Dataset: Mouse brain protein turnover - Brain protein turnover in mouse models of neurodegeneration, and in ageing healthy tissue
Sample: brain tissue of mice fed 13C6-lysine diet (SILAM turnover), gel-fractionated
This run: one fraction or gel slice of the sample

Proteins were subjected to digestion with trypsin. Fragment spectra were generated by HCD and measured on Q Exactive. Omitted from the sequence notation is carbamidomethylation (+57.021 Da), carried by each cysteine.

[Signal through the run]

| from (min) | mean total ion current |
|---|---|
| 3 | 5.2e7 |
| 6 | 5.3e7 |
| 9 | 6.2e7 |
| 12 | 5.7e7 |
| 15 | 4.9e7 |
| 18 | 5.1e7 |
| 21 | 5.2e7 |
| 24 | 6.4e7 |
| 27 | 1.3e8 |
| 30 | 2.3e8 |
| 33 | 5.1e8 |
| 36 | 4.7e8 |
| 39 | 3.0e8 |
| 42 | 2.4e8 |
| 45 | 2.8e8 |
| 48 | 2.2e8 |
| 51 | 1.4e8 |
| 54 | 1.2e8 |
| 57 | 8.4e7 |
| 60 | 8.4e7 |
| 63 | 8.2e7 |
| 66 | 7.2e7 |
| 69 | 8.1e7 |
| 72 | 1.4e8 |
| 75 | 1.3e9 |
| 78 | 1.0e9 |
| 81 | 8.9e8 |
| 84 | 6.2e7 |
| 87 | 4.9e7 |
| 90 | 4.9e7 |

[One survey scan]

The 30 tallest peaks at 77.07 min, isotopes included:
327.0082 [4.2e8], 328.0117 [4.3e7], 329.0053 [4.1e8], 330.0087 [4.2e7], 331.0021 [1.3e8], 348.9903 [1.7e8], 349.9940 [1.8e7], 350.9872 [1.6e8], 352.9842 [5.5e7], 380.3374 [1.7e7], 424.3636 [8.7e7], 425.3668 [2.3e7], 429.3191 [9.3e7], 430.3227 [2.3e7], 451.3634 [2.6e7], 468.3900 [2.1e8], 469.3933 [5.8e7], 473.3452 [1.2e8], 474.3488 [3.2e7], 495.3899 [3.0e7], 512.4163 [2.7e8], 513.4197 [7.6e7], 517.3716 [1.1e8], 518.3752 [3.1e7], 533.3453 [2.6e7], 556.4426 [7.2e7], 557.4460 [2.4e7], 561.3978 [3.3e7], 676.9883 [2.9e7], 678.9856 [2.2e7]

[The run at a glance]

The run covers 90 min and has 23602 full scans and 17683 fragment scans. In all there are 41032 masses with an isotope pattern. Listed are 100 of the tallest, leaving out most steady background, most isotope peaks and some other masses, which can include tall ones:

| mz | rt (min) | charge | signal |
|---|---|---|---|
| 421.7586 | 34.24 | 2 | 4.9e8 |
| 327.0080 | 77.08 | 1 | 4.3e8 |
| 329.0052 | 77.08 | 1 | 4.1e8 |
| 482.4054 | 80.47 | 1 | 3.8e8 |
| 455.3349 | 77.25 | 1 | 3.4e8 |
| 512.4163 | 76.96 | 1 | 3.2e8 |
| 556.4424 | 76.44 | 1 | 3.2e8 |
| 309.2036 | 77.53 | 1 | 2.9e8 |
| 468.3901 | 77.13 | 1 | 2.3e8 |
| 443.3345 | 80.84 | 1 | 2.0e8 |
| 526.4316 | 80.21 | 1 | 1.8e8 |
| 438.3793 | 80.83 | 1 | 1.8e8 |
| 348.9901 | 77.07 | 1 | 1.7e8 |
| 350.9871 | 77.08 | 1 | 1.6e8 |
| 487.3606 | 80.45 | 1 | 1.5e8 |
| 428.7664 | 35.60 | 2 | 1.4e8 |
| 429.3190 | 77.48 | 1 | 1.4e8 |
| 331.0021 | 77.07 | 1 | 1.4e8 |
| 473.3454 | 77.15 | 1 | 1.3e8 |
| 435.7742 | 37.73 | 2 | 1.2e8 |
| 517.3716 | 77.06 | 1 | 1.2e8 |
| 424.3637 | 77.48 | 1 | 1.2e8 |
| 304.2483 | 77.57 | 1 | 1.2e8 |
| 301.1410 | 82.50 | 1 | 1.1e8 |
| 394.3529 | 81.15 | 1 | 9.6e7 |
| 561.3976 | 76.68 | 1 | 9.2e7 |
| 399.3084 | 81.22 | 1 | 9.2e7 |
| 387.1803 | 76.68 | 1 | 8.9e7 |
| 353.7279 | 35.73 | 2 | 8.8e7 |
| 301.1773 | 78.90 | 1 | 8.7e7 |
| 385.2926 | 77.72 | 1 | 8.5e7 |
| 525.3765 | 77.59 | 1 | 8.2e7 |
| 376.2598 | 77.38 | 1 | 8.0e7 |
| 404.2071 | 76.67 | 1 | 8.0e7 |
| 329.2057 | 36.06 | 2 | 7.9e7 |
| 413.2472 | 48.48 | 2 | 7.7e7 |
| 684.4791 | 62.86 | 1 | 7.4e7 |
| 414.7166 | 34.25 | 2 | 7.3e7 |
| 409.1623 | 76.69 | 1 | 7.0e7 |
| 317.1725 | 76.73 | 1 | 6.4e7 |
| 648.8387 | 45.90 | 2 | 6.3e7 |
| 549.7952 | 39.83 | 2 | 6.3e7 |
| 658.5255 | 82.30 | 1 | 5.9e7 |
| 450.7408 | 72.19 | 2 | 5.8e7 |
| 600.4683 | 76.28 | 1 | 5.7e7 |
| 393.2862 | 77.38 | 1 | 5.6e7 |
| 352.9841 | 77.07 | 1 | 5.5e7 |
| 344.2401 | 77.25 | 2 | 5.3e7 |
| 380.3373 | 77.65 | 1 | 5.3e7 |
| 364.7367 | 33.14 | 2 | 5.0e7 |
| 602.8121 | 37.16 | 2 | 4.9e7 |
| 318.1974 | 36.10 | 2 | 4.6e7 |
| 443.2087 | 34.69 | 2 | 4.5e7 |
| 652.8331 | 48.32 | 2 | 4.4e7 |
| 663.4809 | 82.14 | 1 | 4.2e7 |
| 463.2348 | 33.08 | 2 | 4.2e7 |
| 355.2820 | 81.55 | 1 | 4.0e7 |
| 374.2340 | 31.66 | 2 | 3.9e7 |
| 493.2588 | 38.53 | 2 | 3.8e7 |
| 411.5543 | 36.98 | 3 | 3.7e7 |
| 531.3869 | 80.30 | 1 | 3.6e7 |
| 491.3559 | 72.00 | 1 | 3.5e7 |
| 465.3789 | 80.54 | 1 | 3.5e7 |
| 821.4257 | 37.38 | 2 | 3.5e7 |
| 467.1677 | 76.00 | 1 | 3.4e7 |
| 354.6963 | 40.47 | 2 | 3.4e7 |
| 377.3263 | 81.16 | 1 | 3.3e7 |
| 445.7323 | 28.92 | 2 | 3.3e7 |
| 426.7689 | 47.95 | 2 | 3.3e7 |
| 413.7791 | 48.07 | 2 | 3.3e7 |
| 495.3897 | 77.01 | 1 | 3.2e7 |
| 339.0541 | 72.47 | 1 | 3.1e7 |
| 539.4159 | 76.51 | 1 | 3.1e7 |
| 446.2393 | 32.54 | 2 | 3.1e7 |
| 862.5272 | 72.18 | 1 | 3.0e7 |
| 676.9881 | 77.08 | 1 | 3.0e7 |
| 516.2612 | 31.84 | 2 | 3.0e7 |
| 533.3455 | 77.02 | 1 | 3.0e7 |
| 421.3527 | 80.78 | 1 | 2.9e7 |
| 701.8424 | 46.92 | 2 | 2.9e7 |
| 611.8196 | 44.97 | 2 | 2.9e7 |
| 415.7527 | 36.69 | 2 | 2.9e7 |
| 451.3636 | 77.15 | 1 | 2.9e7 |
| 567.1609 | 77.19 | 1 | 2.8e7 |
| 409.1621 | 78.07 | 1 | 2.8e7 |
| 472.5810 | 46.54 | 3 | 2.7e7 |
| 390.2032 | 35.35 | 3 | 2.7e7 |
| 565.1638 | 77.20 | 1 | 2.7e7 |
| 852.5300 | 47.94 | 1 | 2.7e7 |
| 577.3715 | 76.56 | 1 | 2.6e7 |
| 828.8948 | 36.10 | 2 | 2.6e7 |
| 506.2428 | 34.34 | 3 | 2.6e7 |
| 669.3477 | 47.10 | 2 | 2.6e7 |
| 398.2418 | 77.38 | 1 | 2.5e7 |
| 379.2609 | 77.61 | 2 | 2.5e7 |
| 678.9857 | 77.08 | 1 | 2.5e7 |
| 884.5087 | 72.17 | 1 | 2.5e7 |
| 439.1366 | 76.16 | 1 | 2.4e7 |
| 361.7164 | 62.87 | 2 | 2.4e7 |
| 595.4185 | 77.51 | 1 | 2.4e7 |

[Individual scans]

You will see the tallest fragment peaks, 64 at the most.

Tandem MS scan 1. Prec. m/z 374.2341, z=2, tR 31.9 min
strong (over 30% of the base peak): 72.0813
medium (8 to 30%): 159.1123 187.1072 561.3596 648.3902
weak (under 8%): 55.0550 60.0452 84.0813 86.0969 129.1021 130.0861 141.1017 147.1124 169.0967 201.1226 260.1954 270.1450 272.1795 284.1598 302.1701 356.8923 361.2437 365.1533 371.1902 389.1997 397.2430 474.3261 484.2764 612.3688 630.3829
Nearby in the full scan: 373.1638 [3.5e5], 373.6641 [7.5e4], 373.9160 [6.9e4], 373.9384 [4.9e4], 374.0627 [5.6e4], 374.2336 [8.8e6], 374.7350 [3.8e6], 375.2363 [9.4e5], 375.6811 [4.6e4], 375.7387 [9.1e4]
Assigned peaks: 60.0452 imm(S); 72.0813 imm(V); 84.0813 imm(K-NH3); 86.0969 imm(L/I); 129.1021 y1-H2O; 130.0861 y1-NH3; 147.1124 y1; 159.1123 a2; 169.0967 b2-H2O; 187.1072 b2; 201.1226 int(SL); 260.1954 y2; 272.1795 y5-H2O++; 284.1598 int(SLT-H2O); 302.1701 int(SLT); 361.2437 y3; 389.1997 int(SSLT); 474.3261 y4; 561.3596 y5; 630.3829 y6-H2O; 648.3902 y6
Top candidate: VSSLTLK - 0.99
Protein: Neural cell adhesion molecule 1 (Ncam1, P13595)

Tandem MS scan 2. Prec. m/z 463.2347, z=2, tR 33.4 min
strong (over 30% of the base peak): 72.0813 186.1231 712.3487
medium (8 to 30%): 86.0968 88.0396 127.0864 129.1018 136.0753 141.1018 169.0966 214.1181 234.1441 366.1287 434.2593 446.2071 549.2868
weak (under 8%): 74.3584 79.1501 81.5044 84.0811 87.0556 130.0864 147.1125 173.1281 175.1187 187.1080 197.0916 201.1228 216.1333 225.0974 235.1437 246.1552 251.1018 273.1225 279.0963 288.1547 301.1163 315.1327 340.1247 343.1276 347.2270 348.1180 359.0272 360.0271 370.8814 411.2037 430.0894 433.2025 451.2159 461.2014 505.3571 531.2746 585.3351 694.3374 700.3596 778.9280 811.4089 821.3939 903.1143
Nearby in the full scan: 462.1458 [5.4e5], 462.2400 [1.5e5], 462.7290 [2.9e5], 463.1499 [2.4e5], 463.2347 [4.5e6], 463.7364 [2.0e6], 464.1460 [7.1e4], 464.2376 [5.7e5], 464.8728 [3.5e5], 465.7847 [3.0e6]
Assigned peaks: 72.0813 imm(V); 84.0811 imm(K-NH3); 86.0968 imm(L/I); 87.0556 a1; 88.0396 imm(D); 129.1018 y1-H2O; 130.0864 y1-NH3; 136.0753 imm(Y); 147.1125 y1; 173.1281 int(SI-CO); 186.1231 a2; 197.0916 b2-NH3; 201.1228 int(SI); 214.1181 b2; 216.1333 y2-H2O; 234.1441 y2; 251.1018 int(YD-CO); 279.0963 int(YD); 288.1547 int(SIS); 347.2270 y3; 348.1180 int(YDS-H2O); 366.1287 int(YDS); 434.2593 y4; 531.2746 y5-H2O; 549.2868 y5; 694.3374 y6-H2O; 712.3487 y6
Top candidate: NVYDSISK - 0.99
Protein: Plasma membrane calcium-transporting ATPase 2 (Atp2b2, Q9R0K7) (or a close relative)

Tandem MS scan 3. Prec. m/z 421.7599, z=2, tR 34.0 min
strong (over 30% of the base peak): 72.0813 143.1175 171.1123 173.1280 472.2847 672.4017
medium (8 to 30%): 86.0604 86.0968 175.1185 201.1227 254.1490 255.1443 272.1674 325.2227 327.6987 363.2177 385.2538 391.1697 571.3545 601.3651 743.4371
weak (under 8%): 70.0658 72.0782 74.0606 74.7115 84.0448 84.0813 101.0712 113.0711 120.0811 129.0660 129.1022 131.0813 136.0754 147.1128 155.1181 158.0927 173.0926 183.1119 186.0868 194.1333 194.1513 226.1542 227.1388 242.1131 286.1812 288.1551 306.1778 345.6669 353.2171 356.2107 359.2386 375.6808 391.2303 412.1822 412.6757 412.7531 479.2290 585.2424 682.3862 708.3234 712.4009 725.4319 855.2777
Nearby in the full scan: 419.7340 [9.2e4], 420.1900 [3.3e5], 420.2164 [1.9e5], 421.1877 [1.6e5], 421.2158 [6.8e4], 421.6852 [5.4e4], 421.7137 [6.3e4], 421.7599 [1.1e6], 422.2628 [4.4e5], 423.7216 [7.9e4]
Assigned peaks: 70.0658 imm(P); 72.0813 imm(V); 74.0606 imm(T); 86.0968 imm(L/I); 143.1175 a2; 158.0927 y1-NH3; 171.1123 b2; 173.0926 int(AT); 173.1280 int(TV-CO); 175.1185 y1; 183.1119 int(TV-H2O); 201.1227 int(TV); 254.1490 b3-H2O; 255.1443 y2-NH3; 272.1674 y2; 286.1812 y5++; 288.1551 int(TVS); 327.6987 y6-H2O++; 353.2171 b4-H2O; 363.2177 y7-H2O++; 385.2538 y3; 412.7531 precursor-H2O++; 472.2847 y4; 672.4017 y6; 725.4319 y7-H2O; 743.4371 y7
Top candidate: VATVSLPR - 0.99
Protein: Trypsin (P00761, Sus scrofa), a common contaminant

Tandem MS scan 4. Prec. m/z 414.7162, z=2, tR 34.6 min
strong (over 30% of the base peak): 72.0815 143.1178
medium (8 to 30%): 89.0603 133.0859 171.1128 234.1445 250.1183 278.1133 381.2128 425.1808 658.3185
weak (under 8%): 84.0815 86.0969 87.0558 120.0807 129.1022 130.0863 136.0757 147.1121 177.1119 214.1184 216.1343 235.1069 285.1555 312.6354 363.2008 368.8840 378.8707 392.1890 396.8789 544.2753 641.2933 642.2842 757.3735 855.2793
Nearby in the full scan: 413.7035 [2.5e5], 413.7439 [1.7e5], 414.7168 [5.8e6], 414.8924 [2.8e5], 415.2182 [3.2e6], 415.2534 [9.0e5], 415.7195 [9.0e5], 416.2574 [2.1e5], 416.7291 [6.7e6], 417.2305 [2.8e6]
Assigned peaks: 72.0815 imm(V); 84.0815 imm(K-NH3); 87.0558 imm(N); 120.0807 imm(F); 129.1022 y1-H2O; 130.0863 y1-NH3; 136.0757 imm(Y); 143.1178 a2; 147.1121 y1; 171.1128 b2; 214.1184 int(VN); 216.1343 y2-H2O; 234.1445 y2; 235.1069 int(FS); 250.1183 int(NY-CO); 278.1133 int(NY); 285.1555 b3; 363.2008 y3-H2O; 381.2128 y3; 425.1808 int(NYF); 544.2753 y4; 641.2933 y5-NH3; 658.3185 y5
Top candidate: AVNYFSK - 0.99
Protein: Clathrin heavy chain 1 (Cltc, Q68FD5)

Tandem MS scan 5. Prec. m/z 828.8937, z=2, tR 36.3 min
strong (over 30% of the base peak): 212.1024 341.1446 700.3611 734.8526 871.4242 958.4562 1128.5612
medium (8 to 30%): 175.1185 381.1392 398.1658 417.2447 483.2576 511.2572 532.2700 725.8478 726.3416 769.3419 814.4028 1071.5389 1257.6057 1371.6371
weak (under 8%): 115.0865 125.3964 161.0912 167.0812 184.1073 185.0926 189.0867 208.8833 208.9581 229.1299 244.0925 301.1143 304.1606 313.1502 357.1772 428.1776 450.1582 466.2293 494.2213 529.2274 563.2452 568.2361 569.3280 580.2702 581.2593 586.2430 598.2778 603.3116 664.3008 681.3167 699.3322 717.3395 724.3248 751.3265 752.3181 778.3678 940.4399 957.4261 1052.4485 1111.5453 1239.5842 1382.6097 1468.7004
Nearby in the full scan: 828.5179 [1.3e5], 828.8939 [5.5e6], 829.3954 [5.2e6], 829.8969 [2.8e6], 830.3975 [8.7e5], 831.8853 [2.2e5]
Assigned peaks: 161.0912 a2; 167.0812 int(SP-H2O); 175.1185 y1; 184.1073 int(PN-CO); 185.0926 int(SP); 189.0867 b2; 212.1024 int(PN); 244.0925 int(NE); 301.1143 int(NEG); 304.1606 y2; 341.1446 int(PNE); 398.1658 int(PNEG); 417.2447 y3; 428.1776 int(SPNE); 529.2274 b5; 532.2700 y4; 568.2361 b6-H2O; 586.2430 b6; 598.2778 int(PNEGLS); 603.3116 y5; 681.3167 b7-H2O; 699.3322 b7; 700.3611 y6; 725.8478 y14-H2O++; 726.3416 y14-NH3++; 734.8526 y14++; 778.3678 y15++; 814.4028 y7; 871.4242 y8; 940.4399 y9-H2O; 957.4261 b10; 958.4562 y9; 1071.5389 y10; 1128.5612 y11; 1239.5842 y12-H2O; 1257.6057 y12; 1371.6371 y13; 1468.7004 y14
Top candidate: TSPNEGLSGNPADLER - 0.99
Protein: Plasma membrane calcium-transporting ATPase 1 (Atp2b1, G5E829)

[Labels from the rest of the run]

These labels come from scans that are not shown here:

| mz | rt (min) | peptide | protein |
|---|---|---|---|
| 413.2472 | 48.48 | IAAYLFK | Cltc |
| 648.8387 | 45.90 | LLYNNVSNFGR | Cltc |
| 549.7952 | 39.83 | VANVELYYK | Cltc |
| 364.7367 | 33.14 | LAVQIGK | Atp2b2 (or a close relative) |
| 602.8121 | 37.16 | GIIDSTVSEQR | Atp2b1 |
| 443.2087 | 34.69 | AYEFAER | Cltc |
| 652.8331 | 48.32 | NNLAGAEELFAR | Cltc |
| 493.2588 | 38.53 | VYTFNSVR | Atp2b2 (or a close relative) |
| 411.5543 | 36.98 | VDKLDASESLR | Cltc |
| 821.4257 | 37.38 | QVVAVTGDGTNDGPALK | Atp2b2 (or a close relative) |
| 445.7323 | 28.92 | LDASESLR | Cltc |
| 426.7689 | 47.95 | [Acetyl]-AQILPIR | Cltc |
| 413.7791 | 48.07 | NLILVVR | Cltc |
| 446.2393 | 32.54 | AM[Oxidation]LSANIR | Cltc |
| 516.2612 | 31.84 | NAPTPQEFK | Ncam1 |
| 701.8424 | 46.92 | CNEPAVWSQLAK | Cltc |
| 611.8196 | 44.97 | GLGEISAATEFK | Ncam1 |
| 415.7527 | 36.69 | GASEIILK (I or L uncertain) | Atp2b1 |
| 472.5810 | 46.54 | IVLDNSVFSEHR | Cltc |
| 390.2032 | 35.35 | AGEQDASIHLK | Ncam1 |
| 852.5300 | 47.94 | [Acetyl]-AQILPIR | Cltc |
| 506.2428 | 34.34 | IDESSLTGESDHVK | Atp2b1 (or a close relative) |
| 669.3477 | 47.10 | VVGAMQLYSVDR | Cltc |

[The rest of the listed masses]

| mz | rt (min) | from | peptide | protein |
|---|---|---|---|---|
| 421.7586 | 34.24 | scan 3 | VATVSLPR | Trypsin (P00761) of Sus scrofa, a contaminant |
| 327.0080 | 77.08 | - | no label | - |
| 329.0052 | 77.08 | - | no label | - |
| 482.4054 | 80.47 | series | likely a PEG-type polymer or detergent, one of a series 44.026 Da apart in neutral mass | - |
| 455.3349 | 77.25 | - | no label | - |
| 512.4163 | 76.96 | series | likely a PEG-type polymer or detergent, one of a series 44.026 Da apart in neutral mass | - |
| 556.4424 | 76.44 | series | likely a PEG-type polymer or detergent, one of a series 44.026 Da apart in neutral mass | - |
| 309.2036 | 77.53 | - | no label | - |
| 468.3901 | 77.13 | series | likely a PEG-type polymer or detergent, one of a series 44.026 Da apart in neutral mass | - |
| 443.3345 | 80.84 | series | likely a PEG-type polymer or detergent, one of a series 44.026 Da apart in neutral mass | - |
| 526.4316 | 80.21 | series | likely a PEG-type polymer or detergent, one of a series 44.026 Da apart in neutral mass | - |
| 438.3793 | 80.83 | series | likely a PEG-type polymer or detergent, one of a series 44.026 Da apart in neutral mass | - |
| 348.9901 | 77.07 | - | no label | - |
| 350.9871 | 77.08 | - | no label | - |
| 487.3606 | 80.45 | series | likely a PEG-type polymer or detergent, one of a series 44.026 Da apart in neutral mass | - |
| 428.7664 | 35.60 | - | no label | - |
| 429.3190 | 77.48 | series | likely a PEG-type polymer or detergent, one of a series 44.026 Da apart in neutral mass | - |
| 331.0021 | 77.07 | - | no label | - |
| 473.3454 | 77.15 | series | likely a PEG-type polymer or detergent, one of a series 44.026 Da apart in neutral mass | - |
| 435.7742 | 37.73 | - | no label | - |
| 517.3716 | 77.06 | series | likely a PEG-type polymer or detergent, one of a series 44.026 Da apart in neutral mass | - |
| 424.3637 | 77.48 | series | likely a PEG-type polymer or detergent, one of a series 44.026 Da apart in neutral mass | - |
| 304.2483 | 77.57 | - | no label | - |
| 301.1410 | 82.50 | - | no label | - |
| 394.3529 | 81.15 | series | likely a PEG-type polymer or detergent, one of a series 44.026 Da apart in neutral mass | - |
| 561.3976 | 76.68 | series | likely a PEG-type polymer or detergent, one of a series 44.026 Da apart in neutral mass | - |
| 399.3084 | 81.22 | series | likely a PEG-type polymer or detergent, one of a series 44.026 Da apart in neutral mass | - |
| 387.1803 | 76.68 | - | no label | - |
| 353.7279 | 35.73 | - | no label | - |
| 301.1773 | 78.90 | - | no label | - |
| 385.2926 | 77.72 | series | likely a PEG-type polymer or detergent, one of a series 44.026 Da apart in neutral mass | - |
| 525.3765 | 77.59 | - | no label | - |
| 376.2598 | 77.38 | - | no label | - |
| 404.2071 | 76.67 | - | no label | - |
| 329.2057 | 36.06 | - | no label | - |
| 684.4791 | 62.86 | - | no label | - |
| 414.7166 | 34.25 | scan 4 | AVNYFSK | Cltc |
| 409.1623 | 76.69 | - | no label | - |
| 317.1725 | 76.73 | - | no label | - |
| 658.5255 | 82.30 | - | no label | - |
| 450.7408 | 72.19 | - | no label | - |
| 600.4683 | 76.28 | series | likely a PEG-type polymer or detergent, one of a series 44.026 Da apart in neutral mass | - |
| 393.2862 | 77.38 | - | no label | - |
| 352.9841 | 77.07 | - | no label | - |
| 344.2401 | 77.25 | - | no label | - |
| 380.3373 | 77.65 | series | likely a PEG-type polymer or detergent, one of a series 44.026 Da apart in neutral mass | - |
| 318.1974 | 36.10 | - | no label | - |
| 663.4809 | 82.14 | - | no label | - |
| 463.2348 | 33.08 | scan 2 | NVYDSISK | Atp2b2 (or a close relative) |
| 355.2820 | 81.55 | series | likely a PEG-type polymer or detergent, one of a series 44.026 Da apart in neutral mass | - |
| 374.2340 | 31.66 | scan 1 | VSSLTLK | Ncam1 |
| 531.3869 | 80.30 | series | likely a PEG-type polymer or detergent, one of a series 44.026 Da apart in neutral mass | - |
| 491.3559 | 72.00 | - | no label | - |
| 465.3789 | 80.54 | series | likely a PEG-type polymer or detergent, one of a series 44.026 Da apart in neutral mass | - |
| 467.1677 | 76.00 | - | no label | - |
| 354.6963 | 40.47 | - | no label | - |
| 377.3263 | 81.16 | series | likely a PEG-type polymer or detergent, one of a series 44.026 Da apart in neutral mass | - |
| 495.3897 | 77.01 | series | likely a PEG-type polymer or detergent, one of a series 44.026 Da apart in neutral mass | - |
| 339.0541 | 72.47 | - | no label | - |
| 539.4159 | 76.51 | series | likely a PEG-type polymer or detergent, one of a series 44.026 Da apart in neutral mass | - |
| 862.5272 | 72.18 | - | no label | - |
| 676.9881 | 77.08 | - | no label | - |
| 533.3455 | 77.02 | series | likely a PEG-type polymer or detergent, one of a series 44.026 Da apart in neutral mass | - |
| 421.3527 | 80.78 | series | likely a PEG-type polymer or detergent, one of a series 44.026 Da apart in neutral mass | - |
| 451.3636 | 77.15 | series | likely a PEG-type polymer or detergent, one of a series 44.026 Da apart in neutral mass | - |
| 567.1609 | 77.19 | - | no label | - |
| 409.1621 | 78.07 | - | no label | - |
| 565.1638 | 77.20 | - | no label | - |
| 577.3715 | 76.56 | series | likely a PEG-type polymer or detergent, one of a series 44.026 Da apart in neutral mass | - |
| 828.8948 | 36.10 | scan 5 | TSPNEGLSGNPADLER | Atp2b1 |
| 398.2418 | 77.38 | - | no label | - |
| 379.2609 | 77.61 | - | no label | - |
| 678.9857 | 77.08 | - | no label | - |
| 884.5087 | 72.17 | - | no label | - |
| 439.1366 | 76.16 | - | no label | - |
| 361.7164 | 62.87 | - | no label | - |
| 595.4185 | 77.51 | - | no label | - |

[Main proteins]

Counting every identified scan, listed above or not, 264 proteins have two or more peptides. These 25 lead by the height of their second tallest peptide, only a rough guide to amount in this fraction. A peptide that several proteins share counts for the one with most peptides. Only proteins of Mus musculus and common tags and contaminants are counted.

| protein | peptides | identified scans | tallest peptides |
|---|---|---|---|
| Clathrin heavy chain 1 (Cltc, Q68FD5) | 68 | 608 | 7.7e7 7.3e7 6.6e7 |
| Plasma membrane calcium-transporting ATPase 2 (Atp2b2, Q9R0K7) | 44 | 181 | 5.0e7 4.2e7 3.8e7 |
| Neural cell adhesion molecule 1 (Ncam1, P13595) | 39 | 172 | 3.9e7 3.0e7 2.9e7 |
| Plasma membrane calcium-transporting ATPase 1 (Atp2b1, G5E829) | 24 | 129 | 4.9e7 2.9e7 2.6e7 |
| Synaptojanin-1 (Synj1, Q8CHC4) | 45 | 141 | 1.8e7 1.4e7 1.3e7 |
| Calcium-dependent secretion activator 1 (Cadps, Q80TJ1) | 50 | 160 | 1.4e7 1.2e7 1.2e7 |
| Syntaxin-1B (Stx1b, P61264) | 14 | 42 | 1.7e7 1.2e7 1.1e7 |
| Sodium/potassium-transporting ATPase subunit alpha-3 (Atp1a3, Q6PIC6) | 35 | 84 | 1.1e7 1.1e7 9.1e6 |
| Cytoplasmic FMR1-interacting protein 2 (Cyfip2, Q5SQX6) | 40 | 111 | 1.2e7 1.0e7 9.1e6 |
| Reticulon-4 (Rtn4, Q99P72) | 25 | 82 | 1.0e7 9.5e6 8.9e6 |
| 1-phosphatidylinositol 4,5-bisphosphate phosphodiesterase beta-1 (Plcb1, Q9Z1B3) | 42 | 120 | 1.0e7 9.4e6 8.2e6 |
| Neurofascin (Nfasc, Q810U3) | 30 | 60 | 9.9e6 9.3e6 8.9e6 |
| Intercellular adhesion molecule 5 (Icam5, Q60625) | 16 | 51 | 1.4e7 8.2e6 4.6e6 |
| Calcium-transporting ATPase (Atp2b3, A2ALL9) | 16 | 40 | 1.2e7 7.9e6 6.8e6 |
| Protocadherin 1 (Pcdh1, F7BJK1) | 16 | 55 | 1.2e7 7.2e6 5.3e6 |
| Hypoxia up-regulated protein 1 (Hyou1, Q9JKR6) | 27 | 50 | 1.8e7 5.5e6 5.1e6 |
| Trypsin (P00761, Sus scrofa), a common contaminant | 3 | 19 | 4.9e8 5.4e6 2.7e5 |
| Voltage-dependent calcium channel subunit alpha-2/delta-1 (Cacna2d1, O08532) | 25 | 44 | 5.8e6 4.5e6 4.0e6 |
| Neurexin-3 (Nrxn3, Q6P9K9) | 28 | 61 | 5.0e6 4.2e6 4.1e6 |
| Excitatory amino acid transporter 2 (Slc1a2, P43006) | 8 | 25 | 1.0e7 4.0e6 2.8e6 |
| Synaptosomal-associated protein 25 (Snap25, P60879) | 9 | 20 | 4.5e6 4.0e6 2.8e6 |
| Neurexin-1 (Nrxn1, Q9CS84) | 21 | 30 | 4.3e6 3.8e6 2.5e6 |
| Leucine-rich PPR motif-containing protein, mitochondrial (Lrpprc, Q6PB66) | 45 | 82 | 4.0e6 3.7e6 3.7e6 |
| Contactin-1 (Cntn1, P12960) | 24 | 36 | 3.9e6 3.6e6 3.2e6 |
| Syntaxin-1A (Stx1a, O35526) | 6 | 10 | 6.1e6 3.4e6 1.9e6 |